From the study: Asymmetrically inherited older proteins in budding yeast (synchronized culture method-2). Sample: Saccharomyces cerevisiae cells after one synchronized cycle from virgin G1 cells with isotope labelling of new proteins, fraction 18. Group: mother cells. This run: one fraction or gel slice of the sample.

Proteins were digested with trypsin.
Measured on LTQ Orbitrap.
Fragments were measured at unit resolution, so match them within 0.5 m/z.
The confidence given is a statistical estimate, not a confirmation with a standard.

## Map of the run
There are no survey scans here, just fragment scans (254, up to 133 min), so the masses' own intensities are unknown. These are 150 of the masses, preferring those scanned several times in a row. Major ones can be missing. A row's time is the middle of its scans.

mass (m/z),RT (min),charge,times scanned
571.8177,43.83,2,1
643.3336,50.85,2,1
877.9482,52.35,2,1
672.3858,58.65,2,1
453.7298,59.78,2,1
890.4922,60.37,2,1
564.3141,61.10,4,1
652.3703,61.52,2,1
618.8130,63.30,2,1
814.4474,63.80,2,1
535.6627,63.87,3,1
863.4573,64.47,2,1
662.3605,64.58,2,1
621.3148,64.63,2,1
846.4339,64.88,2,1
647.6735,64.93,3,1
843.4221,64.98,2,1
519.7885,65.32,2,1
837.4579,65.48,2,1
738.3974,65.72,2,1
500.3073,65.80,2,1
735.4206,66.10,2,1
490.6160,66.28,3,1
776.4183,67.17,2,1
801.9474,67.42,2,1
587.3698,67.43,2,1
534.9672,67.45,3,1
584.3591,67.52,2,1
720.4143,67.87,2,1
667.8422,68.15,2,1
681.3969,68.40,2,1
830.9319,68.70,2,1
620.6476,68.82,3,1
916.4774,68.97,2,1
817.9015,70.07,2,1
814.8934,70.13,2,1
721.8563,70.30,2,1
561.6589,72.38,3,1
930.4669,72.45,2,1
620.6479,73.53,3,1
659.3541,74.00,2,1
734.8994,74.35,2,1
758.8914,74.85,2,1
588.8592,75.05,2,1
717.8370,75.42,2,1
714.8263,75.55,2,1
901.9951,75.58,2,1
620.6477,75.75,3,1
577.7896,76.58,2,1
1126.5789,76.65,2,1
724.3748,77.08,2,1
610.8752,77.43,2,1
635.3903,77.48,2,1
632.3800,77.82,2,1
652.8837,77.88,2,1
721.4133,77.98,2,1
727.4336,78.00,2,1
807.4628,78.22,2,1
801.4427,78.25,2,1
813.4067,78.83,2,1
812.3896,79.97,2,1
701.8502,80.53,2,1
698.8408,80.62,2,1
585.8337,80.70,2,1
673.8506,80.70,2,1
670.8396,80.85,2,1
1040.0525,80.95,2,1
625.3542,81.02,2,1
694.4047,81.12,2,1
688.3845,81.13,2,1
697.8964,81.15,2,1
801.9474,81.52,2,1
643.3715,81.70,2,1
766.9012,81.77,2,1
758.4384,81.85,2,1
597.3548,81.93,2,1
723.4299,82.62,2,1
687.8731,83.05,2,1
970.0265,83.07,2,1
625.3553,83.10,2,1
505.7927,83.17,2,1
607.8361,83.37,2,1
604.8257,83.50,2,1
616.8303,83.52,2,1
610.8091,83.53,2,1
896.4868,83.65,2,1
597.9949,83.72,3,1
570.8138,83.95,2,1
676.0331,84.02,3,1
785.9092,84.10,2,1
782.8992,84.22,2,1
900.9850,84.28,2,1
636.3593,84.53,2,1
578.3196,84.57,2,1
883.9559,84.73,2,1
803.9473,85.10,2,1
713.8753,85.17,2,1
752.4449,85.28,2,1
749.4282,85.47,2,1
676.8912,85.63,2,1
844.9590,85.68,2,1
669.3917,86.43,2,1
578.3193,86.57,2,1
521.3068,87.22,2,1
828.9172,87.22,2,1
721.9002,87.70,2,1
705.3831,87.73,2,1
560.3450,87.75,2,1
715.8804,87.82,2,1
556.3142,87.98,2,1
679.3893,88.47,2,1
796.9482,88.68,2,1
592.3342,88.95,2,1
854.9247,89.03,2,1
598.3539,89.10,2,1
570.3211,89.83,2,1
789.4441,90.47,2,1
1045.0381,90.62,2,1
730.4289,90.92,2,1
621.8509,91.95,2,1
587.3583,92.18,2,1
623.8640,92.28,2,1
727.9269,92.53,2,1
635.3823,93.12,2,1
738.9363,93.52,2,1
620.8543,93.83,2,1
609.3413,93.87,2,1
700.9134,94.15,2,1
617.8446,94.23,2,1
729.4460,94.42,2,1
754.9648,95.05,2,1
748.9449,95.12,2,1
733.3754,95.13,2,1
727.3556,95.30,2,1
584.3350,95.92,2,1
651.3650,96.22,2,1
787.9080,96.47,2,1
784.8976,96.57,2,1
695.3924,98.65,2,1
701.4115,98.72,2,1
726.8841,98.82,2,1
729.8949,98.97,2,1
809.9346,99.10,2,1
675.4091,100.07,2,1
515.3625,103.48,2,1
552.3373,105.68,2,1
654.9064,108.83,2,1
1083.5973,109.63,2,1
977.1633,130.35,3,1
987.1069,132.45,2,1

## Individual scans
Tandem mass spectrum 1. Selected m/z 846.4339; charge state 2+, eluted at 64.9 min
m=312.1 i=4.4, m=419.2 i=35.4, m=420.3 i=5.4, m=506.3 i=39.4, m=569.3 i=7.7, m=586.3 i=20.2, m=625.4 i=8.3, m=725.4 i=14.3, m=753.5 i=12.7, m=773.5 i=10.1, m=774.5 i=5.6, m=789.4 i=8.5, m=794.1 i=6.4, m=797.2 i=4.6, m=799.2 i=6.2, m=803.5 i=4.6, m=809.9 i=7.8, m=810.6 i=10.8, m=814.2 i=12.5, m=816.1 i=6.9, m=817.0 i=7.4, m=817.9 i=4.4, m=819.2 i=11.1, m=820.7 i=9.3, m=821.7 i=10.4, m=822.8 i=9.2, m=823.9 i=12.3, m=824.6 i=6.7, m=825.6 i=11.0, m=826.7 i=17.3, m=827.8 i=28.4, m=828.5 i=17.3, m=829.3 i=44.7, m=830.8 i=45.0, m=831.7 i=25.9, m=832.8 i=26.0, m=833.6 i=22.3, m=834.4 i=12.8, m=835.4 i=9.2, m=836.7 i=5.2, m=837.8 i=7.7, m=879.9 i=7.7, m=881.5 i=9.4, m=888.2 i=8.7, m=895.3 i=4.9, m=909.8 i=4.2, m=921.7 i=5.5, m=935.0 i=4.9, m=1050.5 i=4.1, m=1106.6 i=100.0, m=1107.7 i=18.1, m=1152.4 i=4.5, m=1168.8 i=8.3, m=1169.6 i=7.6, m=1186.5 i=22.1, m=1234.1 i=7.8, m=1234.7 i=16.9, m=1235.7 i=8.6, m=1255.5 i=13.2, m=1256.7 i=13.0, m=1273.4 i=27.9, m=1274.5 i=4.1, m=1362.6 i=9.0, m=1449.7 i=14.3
Assignment: NQSQQPQQQLSPFR[Label:13C(6)], secure
Explained peaks: {"b3-H2O+": 312.1, "b5-NH3+": 569.3, "b5+": 586.3, "y5+": 625.4, "y12++": 725.4, "y6+": 753.5, "y13++": 789.4, "y7+": 881.5, "b9-NH3+": 1050.5, "y9+": 1106.6, "y9+ iso1": 1107.7, "y10+": 1234.7, "y10+ iso1": 1235.7, "y12+": 1449.7}

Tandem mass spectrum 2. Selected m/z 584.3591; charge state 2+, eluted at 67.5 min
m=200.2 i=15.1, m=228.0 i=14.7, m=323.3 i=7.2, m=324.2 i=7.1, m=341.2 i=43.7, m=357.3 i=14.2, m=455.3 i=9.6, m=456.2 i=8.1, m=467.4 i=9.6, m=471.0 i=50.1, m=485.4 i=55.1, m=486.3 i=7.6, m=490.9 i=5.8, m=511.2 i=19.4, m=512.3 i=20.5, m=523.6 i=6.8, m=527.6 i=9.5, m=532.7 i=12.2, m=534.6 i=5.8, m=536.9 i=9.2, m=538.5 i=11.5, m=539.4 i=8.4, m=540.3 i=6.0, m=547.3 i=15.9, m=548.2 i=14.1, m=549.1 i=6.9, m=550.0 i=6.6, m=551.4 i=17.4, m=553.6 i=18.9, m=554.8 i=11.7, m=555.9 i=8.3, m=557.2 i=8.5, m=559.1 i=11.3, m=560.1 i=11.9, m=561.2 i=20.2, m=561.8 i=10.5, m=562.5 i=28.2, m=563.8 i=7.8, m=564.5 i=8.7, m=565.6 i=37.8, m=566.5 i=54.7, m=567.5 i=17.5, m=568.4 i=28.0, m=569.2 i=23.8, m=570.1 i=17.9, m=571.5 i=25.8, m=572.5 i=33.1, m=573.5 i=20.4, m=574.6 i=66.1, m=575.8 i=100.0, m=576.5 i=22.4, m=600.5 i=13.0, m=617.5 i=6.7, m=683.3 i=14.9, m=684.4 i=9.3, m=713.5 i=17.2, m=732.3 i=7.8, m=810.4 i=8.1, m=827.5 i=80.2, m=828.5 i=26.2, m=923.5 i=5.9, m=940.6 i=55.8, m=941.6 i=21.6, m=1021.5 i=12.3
Assignment: NLINIDKPIK, secure
Explained peaks: {"a2+": 200.2, "b3-H2O+": 323.3, "b3+": 341.2, "y3+": 357.3, "b4+": 455.3, "y4-H2O+": 467.4, "y8++": 471.0, "y4+": 485.4, "y4+ iso1": 486.3, "y9++": 527.6, "b5-NH3+": 551.4, "b5+": 568.4, "p-H2O++": 575.8, "y5+": 600.5, "b6+": 683.3, "y6+": 713.5, "y7-NH3+": 810.4, "y7+": 827.5, "y7+ iso1": 828.5, "y8-NH3+": 923.5, "y8+": 940.6, "y8+ iso1": 941.6, "b9+": 1021.5}

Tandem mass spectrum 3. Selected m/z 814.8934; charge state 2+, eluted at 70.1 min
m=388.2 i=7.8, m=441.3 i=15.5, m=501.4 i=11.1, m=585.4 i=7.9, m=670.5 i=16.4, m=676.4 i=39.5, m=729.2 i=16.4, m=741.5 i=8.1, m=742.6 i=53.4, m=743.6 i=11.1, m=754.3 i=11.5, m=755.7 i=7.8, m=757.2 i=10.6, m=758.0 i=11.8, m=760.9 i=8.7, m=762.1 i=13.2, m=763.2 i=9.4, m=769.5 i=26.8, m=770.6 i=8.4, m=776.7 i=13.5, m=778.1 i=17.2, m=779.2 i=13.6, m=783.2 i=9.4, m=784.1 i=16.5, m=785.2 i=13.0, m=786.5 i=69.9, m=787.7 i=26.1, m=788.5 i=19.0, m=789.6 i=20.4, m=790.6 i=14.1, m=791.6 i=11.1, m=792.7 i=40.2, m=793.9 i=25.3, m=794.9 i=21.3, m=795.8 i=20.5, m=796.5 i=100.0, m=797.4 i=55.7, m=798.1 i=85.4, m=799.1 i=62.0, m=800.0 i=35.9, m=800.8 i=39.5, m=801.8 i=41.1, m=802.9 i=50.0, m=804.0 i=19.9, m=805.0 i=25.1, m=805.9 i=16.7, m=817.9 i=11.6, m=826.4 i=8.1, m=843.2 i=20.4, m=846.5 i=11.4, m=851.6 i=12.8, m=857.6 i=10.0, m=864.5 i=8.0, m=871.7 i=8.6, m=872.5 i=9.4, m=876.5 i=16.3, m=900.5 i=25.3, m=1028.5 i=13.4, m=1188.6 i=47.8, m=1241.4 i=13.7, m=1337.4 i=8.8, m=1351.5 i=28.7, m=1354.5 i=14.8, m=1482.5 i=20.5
Assignment: NYYC[Carbamidomethyl]QNPSTLIQK, secure
Explained peaks: {"y3+": 388.2, "b3+": 441.3, "y4+": 501.4, "y5-NH3+": 585.4, "y11++": 676.4, "b5+": 729.2, "y12++": 758.0, "y7-NH3+": 769.5, "y7-NH3+ iso1": 770.6, "y7+": 786.5, "y7+ iso1": 787.7, "b6-NH3+": 826.4, "b6+": 843.2, "y8+": 900.5, "y9+": 1028.5, "y10+": 1188.6, "b10+": 1241.4, "y11+": 1351.5, "b11+": 1354.5, "b12+": 1482.5}

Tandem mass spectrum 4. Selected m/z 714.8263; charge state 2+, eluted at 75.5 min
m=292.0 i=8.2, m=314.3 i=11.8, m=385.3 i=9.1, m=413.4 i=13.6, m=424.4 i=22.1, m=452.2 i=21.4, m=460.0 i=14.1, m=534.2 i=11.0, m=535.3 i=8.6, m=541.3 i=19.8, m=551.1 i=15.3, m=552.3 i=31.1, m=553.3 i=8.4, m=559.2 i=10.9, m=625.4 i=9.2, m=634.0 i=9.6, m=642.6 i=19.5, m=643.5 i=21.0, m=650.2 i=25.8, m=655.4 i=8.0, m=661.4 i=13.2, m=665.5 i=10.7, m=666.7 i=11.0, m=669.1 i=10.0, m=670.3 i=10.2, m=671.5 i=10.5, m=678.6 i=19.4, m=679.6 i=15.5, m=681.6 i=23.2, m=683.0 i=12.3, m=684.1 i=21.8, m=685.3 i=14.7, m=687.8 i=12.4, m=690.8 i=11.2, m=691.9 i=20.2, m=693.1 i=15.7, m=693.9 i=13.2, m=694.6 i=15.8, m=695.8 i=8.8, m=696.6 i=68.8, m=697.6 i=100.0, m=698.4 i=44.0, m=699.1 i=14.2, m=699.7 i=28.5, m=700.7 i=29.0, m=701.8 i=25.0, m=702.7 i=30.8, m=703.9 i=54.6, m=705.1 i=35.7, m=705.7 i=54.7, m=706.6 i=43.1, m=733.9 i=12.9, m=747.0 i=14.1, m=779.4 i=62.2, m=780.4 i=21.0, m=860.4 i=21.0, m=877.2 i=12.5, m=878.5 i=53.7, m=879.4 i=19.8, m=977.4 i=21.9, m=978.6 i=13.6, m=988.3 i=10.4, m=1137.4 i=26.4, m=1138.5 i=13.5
Assignment: C[Carbamidomethyl]MC[Carbamidomethyl]VVNLQNYK, secure
Explained peaks: {"b2+": 292.0, "y3+": 424.4, "b3+": 452.2, "b4+": 551.1, "y4+": 552.3, "y4+ iso1": 553.3, "b5+": 650.2, "y5+": 665.5, "p-H2O++": 705.7, "y6+": 779.4, "y6+ iso1": 780.4, "b7+": 877.2, "y7+": 878.5, "y7+ iso1": 879.4, "y8+": 977.4, "y8+ iso1": 978.6, "y9+": 1137.4, "y9+ iso1": 1138.5}

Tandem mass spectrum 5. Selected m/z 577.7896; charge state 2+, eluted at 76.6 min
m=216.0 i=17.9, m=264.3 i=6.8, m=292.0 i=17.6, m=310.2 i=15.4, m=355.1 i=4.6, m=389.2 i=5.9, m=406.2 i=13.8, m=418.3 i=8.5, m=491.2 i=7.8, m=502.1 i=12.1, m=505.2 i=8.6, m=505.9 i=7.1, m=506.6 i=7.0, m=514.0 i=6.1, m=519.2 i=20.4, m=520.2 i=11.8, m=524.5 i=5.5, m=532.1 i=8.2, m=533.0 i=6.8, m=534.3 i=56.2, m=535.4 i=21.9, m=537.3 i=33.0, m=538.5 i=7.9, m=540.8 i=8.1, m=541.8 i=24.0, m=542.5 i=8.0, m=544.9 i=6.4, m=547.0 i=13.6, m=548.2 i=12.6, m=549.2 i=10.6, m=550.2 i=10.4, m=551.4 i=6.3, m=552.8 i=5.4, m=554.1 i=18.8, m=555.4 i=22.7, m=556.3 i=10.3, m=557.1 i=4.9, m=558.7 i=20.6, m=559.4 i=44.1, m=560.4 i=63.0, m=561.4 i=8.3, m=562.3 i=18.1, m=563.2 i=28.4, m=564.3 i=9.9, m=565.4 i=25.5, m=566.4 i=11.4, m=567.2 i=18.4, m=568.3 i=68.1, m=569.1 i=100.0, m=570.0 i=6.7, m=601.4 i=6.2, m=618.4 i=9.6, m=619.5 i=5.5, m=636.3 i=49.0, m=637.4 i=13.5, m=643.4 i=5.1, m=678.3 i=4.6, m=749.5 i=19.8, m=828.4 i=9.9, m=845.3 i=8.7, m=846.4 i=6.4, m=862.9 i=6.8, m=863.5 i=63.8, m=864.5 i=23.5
Assignment: C[Carbamidomethyl]MNIVNIYK, secure
Explained peaks: {"a2+": 264.3, "b2+": 292.0, "y2+": 310.2, "b3-NH3+": 389.2, "b3+": 406.2, "a4+": 491.2, "b4+": 519.2, "y4+": 537.3, "y4+ iso1": 538.5, "p-H2O++": 569.1, "b5+": 618.4, "y5+": 636.3, "y5+ iso1": 637.4, "y6+": 749.5, "b7-NH3+": 828.4, "b7+": 845.3, "y7+": 863.5, "y7+ iso1": 864.5}

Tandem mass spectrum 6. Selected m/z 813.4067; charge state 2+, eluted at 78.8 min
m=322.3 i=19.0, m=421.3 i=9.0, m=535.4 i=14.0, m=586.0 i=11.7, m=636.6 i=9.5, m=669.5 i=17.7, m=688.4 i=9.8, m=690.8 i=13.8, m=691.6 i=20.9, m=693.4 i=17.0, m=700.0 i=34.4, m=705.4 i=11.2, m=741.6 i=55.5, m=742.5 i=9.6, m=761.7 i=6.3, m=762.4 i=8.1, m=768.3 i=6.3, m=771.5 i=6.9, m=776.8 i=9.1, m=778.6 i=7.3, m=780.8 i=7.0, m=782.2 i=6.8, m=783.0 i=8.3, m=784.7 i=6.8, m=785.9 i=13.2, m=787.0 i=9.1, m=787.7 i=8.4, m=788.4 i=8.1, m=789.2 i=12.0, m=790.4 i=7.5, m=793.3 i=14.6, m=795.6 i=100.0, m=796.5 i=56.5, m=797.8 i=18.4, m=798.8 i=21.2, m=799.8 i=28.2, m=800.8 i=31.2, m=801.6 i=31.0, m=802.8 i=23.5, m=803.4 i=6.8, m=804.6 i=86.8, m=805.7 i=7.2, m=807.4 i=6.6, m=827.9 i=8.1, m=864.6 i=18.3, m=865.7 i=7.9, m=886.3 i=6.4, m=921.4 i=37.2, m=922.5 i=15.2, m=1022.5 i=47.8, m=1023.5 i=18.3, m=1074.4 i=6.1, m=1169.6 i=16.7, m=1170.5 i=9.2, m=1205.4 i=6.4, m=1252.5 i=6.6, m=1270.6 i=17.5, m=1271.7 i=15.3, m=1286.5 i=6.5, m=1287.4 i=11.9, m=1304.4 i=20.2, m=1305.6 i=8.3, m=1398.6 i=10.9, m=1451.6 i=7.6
Assignment: NIQTFTGGNGTNVFR, secure
Explained peaks: {"y2+": 322.3, "y3+": 421.3, "y4+": 535.4, "b6-NH3+": 688.4, "y13-H2O++": 690.8, "y6+": 693.4, "y13++": 700.0, "b6+": 705.4, "b7+": 762.4, "p-H2O++": 804.6, "y7+": 807.4, "y8+": 864.6, "y8+ iso1": 865.7, "y9+": 921.4, "y9+ iso1": 922.5, "y10+": 1022.5, "y10+ iso1": 1023.5, "b11-NH3+": 1074.4, "y11+": 1169.6, "y11+ iso1": 1170.5, "y12-H2O+": 1252.5, "y12+": 1270.6, "y12+ iso1": 1271.7, "b13-H2O+": 1286.5, "y13+": 1398.6, "b14+": 1451.6}

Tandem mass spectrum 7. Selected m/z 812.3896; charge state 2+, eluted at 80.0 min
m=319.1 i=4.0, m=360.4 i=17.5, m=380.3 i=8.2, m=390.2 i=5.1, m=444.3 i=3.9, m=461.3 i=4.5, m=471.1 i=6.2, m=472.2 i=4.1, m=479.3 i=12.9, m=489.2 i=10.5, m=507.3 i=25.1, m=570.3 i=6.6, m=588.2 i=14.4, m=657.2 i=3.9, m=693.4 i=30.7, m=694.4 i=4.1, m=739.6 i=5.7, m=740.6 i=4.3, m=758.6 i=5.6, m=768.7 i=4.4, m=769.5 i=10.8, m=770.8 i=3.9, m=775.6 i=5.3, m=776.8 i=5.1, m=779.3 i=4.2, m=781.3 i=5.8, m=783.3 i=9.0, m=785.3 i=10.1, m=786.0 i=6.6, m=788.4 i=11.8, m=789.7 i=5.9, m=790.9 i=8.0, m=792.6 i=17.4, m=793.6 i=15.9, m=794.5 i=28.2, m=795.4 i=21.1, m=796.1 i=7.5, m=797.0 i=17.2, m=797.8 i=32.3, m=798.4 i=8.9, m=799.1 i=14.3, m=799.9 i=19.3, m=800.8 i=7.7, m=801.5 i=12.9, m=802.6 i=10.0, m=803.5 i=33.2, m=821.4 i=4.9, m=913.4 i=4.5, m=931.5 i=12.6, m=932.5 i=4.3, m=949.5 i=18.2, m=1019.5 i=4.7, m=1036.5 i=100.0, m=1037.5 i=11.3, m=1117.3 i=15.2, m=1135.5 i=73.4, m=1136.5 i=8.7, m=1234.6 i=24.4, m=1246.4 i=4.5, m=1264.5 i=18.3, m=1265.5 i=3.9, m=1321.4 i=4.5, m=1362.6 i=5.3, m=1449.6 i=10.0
Assignment: C[Carbamidomethyl]TGAVVSQQWFGGAR, secure
Explained peaks: {"b3+": 319.1, "y4+": 360.4, "b4+": 390.2, "a5+": 461.3, "b5-H2O+": 471.1, "b5+": 489.2, "y5+": 507.3, "b6-H2O+": 570.3, "b6+": 588.2, "b7-H2O+": 657.2, "y6+": 693.4, "y6+ iso1": 694.4, "b8-H2O+": 785.3, "p-H2O++": 803.5, "y7+": 821.4, "b9-H2O+": 913.4, "b9+": 931.5, "y8+": 949.5, "y9-NH3+": 1019.5, "y9+": 1036.5, "y9+ iso1": 1037.5, "y10+": 1135.5, "y10+ iso1": 1136.5, "y11+": 1234.6, "b11+": 1264.5, "b11+ iso1": 1265.5, "y13+": 1362.6, "b14+": 1449.6}

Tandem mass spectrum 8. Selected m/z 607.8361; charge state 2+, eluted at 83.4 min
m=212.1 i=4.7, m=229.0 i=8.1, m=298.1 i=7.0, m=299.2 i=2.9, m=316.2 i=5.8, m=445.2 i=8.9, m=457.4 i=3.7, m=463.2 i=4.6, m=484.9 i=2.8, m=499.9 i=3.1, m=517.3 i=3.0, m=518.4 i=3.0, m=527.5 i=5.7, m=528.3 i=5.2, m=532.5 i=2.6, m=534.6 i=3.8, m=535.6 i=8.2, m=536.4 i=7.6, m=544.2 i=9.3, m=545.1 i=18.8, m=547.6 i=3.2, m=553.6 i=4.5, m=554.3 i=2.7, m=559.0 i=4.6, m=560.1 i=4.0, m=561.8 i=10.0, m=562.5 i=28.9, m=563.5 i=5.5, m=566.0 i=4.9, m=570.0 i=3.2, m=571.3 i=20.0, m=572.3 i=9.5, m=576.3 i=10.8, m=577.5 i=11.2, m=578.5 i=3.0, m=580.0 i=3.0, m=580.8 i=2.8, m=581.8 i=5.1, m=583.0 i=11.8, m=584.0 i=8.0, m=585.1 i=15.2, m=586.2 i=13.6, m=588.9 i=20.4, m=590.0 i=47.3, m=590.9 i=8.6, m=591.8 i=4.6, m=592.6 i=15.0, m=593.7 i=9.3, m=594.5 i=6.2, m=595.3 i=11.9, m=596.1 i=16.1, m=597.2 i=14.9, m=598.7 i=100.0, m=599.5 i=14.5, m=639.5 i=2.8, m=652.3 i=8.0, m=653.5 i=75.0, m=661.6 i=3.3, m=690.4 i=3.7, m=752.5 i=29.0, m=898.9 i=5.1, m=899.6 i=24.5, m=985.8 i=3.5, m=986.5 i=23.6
Assignment: NNSFVPVYLR[Label:13C(6)], secure
Explained peaks: {"b2-NH3+": 212.1, "b2+": 229.0, "b3-H2O+": 298.1, "b3+": 316.2, "b4-H2O+": 445.2, "y3+": 457.4, "b4+": 463.2, "b5-H2O+": 544.2, "b5-NH3+": 545.1, "b5+": 562.5, "b5+ iso1": 563.5, "p-H2O++": 598.7, "y5+": 653.5, "y6+": 752.5, "y7+": 899.6, "y8+": 986.5}

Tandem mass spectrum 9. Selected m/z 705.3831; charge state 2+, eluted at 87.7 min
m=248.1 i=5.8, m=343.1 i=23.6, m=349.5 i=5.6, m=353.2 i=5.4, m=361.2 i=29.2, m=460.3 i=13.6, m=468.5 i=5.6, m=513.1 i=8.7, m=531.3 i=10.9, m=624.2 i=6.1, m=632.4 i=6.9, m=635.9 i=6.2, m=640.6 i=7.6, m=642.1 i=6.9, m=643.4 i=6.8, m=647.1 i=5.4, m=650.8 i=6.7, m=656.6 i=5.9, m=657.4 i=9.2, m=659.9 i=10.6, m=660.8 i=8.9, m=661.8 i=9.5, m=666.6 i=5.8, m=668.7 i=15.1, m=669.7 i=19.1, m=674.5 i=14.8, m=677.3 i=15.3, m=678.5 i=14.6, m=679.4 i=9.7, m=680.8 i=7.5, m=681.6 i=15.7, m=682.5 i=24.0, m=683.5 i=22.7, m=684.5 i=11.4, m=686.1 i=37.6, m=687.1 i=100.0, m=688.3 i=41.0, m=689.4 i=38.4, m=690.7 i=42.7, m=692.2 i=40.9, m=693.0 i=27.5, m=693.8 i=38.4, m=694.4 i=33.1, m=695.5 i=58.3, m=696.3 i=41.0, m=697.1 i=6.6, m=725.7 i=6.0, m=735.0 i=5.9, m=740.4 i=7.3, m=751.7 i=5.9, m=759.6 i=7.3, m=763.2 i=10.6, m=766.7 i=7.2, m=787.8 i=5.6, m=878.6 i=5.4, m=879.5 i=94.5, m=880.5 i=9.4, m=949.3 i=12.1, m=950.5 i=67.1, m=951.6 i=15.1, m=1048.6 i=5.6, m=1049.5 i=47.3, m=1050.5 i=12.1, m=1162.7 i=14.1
Assignment: C[Carbamidomethyl]SIVAPQWLTTK[Label:13C(6)], favoured
Explained peaks: {"b2+": 248.1, "b3-H2O+": 343.1, "b3+": 361.2, "b4+": 460.3, "y4+": 468.5, "b5-H2O+": 513.1, "b5+": 531.3, "y7+": 879.5, "y7+ iso1": 880.5, "y8+": 950.5, "y8+ iso1": 951.6, "y9+": 1049.5, "y9+ iso1": 1050.5, "y10+": 1162.7}

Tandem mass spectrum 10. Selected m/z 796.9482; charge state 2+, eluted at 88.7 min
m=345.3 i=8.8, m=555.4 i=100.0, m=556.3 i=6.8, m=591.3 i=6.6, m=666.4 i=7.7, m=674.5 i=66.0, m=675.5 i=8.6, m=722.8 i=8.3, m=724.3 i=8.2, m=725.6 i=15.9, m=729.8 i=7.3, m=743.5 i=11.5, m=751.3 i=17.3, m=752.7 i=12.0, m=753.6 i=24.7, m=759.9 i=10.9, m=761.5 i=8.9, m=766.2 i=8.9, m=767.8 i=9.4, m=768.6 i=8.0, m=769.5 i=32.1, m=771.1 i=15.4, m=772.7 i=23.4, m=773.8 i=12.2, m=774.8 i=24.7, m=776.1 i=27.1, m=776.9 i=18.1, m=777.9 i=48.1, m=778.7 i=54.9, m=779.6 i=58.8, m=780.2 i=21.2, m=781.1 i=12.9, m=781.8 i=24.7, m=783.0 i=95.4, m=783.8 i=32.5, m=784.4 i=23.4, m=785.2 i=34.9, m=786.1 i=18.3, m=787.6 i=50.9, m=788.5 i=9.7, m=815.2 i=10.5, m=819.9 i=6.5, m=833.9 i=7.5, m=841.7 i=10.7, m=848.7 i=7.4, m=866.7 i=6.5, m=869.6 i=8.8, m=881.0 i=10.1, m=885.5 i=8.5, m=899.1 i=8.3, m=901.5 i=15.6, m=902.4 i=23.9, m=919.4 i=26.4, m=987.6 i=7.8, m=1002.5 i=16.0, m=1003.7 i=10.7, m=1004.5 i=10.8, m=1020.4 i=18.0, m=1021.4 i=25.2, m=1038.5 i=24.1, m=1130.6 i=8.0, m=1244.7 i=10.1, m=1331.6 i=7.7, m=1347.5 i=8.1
Assignment: NFSNQTNILPIVAR[Label:13C(6)], probable
Explained peaks: {"b5+": 591.3, "y12++": 666.4, "y6+": 674.5, "y6+ iso1": 675.5, "y7+": 787.6, "y7+ iso1": 788.5, "y8+ or b8-H2O+": 901.5, "b8-NH3+": 902.4, "b8+": 919.4, "y9+": 1002.5, "y9+ iso1": 1003.7, "y10+": 1130.6, "y11+": 1244.7, "y12+": 1331.6}

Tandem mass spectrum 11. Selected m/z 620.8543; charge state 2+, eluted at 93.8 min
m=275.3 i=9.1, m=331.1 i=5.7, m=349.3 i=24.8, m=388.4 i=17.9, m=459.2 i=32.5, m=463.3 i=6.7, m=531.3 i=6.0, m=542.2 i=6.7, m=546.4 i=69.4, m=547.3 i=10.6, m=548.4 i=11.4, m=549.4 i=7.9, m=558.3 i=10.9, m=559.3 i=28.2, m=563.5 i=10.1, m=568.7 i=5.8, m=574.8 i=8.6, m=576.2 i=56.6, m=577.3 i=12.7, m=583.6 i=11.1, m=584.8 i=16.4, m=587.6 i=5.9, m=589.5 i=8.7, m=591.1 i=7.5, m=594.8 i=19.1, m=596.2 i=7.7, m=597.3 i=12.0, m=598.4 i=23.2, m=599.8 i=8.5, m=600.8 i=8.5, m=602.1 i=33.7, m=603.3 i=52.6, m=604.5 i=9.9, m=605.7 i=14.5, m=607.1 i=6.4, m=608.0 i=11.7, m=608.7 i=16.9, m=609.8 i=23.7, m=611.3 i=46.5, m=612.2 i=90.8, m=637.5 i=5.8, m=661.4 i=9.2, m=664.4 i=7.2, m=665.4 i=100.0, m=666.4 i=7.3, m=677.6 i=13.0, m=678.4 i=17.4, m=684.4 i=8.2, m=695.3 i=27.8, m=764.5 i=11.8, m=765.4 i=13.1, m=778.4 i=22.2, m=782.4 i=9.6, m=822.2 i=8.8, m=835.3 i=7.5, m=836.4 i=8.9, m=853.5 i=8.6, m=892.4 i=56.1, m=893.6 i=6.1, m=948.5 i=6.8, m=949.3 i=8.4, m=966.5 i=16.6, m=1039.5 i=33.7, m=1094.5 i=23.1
Assignment: NSFNILSAIQK[Label:13C(6)], secure
Explained peaks: {"b3-H2O+": 331.1, "b4+": 463.3, "b5-H2O+": 558.3, "b5+": 576.2, "b5+ iso1": 577.3, "p-H2O++": 612.2, "y6+": 665.4, "y6+ iso1": 666.4, "y7+": 778.4, "y8+": 892.4, "y8+ iso1": 893.6, "y9+": 1039.5}

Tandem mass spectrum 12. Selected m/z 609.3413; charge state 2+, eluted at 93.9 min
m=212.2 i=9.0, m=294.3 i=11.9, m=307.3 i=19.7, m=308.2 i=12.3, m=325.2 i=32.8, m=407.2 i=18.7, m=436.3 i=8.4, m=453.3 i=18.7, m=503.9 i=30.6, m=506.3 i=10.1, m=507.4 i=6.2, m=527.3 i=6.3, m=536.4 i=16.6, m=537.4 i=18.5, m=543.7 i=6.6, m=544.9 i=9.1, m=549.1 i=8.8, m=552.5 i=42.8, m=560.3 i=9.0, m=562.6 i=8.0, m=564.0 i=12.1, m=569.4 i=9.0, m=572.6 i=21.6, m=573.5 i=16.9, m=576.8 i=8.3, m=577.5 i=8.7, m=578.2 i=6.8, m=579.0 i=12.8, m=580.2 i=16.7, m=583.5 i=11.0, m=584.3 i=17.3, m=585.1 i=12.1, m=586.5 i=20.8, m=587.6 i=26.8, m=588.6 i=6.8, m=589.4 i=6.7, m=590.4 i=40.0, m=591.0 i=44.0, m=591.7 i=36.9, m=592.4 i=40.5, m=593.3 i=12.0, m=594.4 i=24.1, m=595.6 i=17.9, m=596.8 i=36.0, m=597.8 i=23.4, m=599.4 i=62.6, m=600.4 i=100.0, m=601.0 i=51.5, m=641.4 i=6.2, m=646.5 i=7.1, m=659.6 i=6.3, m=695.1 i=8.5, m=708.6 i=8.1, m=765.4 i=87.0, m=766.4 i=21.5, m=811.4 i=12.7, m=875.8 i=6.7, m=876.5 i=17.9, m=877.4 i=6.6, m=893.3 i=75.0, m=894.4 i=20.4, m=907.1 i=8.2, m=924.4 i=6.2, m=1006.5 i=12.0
Assignment: NPIQGMAVIFK, secure
Explained peaks: {"b2+": 212.2, "y2+": 294.3, "b3-H2O+": 307.3, "b3+": 325.2, "y3+": 407.2, "b4-NH3+": 436.3, "b4+": 453.3, "y9++": 503.9, "y4+": 506.3, "y10++": 552.5, "y5-NH3+": 560.3, "y5+": 577.5, "p-H2O++": 600.4, "b6+": 641.4, "y6+": 708.6, "y7+": 765.4, "y7+ iso1": 766.4, "b8+": 811.4, "y8-NH3+": 876.5, "y8-NH3+ iso1": 877.4, "y8+": 893.3, "y8+ iso1": 894.4, "b9+": 924.4, "y9+": 1006.5}

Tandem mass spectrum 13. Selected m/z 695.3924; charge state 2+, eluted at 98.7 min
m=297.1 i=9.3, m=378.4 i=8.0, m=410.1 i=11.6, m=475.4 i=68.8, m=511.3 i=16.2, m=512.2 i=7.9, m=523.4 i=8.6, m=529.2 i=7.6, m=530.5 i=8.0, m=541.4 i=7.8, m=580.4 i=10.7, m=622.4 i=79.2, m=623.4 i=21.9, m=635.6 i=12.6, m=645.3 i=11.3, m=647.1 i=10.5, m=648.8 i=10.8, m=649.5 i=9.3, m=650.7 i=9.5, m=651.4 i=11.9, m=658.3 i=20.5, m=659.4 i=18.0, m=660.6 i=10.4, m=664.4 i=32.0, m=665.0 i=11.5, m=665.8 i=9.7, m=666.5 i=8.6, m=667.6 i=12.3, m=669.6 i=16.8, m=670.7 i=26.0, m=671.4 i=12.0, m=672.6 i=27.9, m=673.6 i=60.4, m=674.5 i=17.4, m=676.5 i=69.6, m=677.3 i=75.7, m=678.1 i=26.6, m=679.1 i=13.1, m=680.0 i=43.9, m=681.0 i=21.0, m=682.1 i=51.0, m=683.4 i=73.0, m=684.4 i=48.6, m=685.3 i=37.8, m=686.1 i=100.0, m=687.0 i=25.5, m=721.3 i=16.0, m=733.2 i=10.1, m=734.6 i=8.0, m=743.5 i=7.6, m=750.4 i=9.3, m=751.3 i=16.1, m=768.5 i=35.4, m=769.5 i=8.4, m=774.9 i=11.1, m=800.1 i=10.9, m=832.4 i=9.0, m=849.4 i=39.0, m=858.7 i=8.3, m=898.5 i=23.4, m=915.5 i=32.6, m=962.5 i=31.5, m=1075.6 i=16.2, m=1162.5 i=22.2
Assignment: NLSILQVFPSSGK, secure
Explained peaks: {"b3-H2O+": 297.1, "y5+": 475.4, "b5-H2O+": 523.4, "y10-H2O++": 529.2, "b5+": 541.4, "y6+": 622.4, "y6+ iso1": 623.4, "b6-H2O+": 651.4, "p-H2O++": 686.1, "y7+": 721.3, "b7-H2O+": 750.4, "b7+": 768.5, "b7+ iso1": 769.5, "y8+": 849.4, "b8-NH3+": 898.5, "b8+": 915.5, "y9+": 962.5, "y10+": 1075.6}

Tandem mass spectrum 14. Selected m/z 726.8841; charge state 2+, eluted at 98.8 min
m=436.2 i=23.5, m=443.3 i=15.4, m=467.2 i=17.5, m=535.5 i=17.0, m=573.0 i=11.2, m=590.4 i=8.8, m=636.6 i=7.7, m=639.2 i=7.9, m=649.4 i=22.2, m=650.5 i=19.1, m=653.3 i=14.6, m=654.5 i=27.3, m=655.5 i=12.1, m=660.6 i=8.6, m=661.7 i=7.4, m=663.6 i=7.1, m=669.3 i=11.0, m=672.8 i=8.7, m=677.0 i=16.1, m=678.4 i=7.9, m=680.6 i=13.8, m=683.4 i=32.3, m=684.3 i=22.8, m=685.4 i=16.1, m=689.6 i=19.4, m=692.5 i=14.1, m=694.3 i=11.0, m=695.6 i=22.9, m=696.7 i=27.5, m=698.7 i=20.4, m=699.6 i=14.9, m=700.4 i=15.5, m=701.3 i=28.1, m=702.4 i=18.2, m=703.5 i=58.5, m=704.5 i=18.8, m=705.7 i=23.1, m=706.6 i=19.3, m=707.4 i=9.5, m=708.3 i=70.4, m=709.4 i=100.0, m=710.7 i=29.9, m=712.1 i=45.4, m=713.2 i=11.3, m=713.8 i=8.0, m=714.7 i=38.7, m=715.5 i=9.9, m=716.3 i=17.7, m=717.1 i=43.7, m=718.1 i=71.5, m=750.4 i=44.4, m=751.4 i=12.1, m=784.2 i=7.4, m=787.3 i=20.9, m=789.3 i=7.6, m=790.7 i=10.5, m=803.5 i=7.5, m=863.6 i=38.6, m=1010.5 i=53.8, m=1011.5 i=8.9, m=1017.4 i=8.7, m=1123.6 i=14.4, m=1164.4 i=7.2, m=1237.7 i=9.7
Assignment: NTNLFITNVFNR, secure
Explained peaks: {"y3+": 436.2, "b4+": 443.3, "y4+": 535.5, "b5+": 590.4, "y5+": 649.4, "b6+": 703.5, "b6+ iso1": 704.5, "p-H2O++": 718.1, "y6+": 750.4, "y6+ iso1": 751.4, "y7+": 863.6, "y8+": 1010.5, "y8+ iso1": 1011.5, "y9+": 1123.6, "y10+": 1237.7}

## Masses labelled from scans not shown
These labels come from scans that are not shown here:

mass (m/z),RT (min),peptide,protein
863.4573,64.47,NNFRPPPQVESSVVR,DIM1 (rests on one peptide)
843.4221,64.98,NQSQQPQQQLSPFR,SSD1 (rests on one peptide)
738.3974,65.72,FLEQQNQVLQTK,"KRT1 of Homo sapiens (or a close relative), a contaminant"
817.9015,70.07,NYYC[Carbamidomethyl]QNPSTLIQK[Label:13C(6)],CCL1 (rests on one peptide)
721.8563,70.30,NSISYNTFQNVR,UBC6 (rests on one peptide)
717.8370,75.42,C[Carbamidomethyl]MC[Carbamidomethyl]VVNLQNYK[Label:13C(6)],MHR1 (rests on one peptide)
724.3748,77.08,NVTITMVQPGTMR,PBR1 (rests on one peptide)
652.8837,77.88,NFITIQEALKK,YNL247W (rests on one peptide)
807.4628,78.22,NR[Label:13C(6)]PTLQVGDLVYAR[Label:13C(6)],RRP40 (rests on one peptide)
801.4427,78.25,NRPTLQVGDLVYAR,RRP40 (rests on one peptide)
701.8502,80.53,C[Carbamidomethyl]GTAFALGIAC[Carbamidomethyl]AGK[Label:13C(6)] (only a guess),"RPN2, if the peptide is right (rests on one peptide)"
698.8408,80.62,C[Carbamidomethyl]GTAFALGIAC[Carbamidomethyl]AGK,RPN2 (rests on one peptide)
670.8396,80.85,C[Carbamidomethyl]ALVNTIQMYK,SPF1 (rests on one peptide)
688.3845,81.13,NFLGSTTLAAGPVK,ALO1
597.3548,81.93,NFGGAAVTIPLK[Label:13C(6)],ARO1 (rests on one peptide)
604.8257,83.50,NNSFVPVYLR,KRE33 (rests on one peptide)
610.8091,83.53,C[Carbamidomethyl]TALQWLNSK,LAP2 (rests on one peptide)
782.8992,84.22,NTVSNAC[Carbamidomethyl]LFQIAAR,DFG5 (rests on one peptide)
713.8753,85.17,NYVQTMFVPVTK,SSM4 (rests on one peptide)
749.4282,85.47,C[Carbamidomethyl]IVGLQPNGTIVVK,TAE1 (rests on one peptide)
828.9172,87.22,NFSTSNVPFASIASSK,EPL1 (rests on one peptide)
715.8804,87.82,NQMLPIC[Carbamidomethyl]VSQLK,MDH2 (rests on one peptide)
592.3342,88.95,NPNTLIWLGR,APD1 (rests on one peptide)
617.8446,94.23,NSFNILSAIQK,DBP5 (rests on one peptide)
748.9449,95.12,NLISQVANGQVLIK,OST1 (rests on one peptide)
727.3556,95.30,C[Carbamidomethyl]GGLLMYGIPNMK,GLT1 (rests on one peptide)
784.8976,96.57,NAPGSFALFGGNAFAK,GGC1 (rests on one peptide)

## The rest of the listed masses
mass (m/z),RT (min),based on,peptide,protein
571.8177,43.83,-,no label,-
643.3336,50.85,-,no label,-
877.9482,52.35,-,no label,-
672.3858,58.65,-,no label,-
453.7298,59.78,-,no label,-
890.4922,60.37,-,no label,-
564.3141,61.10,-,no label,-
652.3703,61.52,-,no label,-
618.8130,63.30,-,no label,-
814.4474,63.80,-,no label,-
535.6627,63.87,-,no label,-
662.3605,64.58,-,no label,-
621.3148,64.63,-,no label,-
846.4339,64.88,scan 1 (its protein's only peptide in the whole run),NQSQQPQQQLSPFR[Label:13C(6)],SSD1 (rests on one peptide)
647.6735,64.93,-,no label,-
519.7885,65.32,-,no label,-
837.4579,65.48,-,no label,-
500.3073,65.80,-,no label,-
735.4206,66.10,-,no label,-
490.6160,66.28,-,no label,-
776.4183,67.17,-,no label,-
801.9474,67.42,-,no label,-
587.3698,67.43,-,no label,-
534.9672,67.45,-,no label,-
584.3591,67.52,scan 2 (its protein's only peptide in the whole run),NLINIDKPIK,PDR16 (rests on one peptide)
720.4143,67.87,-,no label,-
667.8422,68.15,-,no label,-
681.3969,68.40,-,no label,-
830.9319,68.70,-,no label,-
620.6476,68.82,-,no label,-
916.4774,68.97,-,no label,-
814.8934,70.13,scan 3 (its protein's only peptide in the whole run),NYYC[Carbamidomethyl]QNPSTLIQK,CCL1 (rests on one peptide)
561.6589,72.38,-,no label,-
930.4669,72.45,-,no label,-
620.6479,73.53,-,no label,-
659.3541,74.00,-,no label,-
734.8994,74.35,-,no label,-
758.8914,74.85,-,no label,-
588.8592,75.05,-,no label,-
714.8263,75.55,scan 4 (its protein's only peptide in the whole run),C[Carbamidomethyl]MC[Carbamidomethyl]VVNLQNYK,MHR1 (rests on one peptide)
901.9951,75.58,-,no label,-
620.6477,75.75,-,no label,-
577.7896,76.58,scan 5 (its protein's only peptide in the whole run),C[Carbamidomethyl]MNIVNIYK,CPA2 (rests on one peptide)
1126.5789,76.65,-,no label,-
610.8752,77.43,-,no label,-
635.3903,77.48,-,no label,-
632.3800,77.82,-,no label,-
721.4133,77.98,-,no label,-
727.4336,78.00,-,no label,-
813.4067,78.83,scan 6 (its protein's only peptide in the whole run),NIQTFTGGNGTNVFR,YGR210C (rests on one peptide)
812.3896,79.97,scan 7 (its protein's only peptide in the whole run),C[Carbamidomethyl]TGAVVSQQWFGGAR,PUT2 (rests on one peptide)
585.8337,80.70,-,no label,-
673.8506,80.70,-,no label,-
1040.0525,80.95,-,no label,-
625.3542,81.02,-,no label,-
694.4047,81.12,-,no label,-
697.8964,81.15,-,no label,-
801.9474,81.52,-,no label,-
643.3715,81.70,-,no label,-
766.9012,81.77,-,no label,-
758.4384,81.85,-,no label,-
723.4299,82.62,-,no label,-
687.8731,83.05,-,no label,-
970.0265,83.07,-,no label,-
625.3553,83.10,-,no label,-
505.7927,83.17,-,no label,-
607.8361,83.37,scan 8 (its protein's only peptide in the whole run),NNSFVPVYLR[Label:13C(6)],KRE33 (rests on one peptide)
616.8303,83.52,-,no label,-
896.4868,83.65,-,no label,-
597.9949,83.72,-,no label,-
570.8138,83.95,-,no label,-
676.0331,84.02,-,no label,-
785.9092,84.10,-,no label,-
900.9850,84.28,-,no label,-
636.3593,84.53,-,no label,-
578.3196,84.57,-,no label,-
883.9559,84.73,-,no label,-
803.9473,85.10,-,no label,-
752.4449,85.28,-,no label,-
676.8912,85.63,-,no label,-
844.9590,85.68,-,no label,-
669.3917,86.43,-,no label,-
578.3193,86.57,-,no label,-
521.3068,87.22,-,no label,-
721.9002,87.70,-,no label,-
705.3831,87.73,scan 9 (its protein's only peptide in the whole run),C[Carbamidomethyl]SIVAPQWLTTK[Label:13C(6)] (uncertain),"PSF2, if the peptide is right (rests on one peptide)"
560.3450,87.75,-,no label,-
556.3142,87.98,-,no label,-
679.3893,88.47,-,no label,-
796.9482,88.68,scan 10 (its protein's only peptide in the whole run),NFSNQTNILPIVAR[Label:13C(6)],DSS1 (rests on one peptide)
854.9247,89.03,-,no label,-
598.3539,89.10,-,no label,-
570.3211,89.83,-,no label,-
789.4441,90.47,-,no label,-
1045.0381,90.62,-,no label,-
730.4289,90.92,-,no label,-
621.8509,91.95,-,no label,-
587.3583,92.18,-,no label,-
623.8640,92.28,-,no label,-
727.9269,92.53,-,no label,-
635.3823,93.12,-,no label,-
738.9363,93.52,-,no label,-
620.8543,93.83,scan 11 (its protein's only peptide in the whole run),NSFNILSAIQK[Label:13C(6)],DBP5 (rests on one peptide)
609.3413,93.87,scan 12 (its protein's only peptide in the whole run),NPIQGMAVIFK,OAC1 (rests on one peptide)
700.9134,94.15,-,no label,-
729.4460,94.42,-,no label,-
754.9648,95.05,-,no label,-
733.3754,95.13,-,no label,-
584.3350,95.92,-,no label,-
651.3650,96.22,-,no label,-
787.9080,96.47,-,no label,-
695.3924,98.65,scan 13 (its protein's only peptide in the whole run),NLSILQVFPSSGK,PAN3 (rests on one peptide)
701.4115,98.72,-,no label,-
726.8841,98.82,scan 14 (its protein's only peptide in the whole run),NTNLFITNVFNR,LSM8 (rests on one peptide)
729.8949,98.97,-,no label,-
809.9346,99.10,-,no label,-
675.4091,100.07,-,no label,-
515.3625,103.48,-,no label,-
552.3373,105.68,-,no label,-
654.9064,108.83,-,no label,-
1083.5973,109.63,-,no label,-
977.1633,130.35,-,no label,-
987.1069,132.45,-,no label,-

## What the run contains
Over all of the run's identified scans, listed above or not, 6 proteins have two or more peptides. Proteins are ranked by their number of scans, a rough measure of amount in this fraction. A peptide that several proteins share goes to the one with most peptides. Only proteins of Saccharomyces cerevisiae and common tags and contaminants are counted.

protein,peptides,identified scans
"Elongation factor 1-alpha (TEF1, P02994)",3,3
"Glyceraldehyde-3-phosphate dehydrogenase 1 (TDH1, P00360) (or a close relative)",2,2
"D-arabinono-1,4-lactone oxidase (ALO1, P54783)",2,2
"Fructose-bisphosphate aldolase (FBA1, P14540)",2,2
"Nucleoporin NUP2 (NUP2, P32499)",2,2
"Keratin, type II cytoskeletal 1 (KRT1, P04264, Homo sapiens), a common contaminant",2,2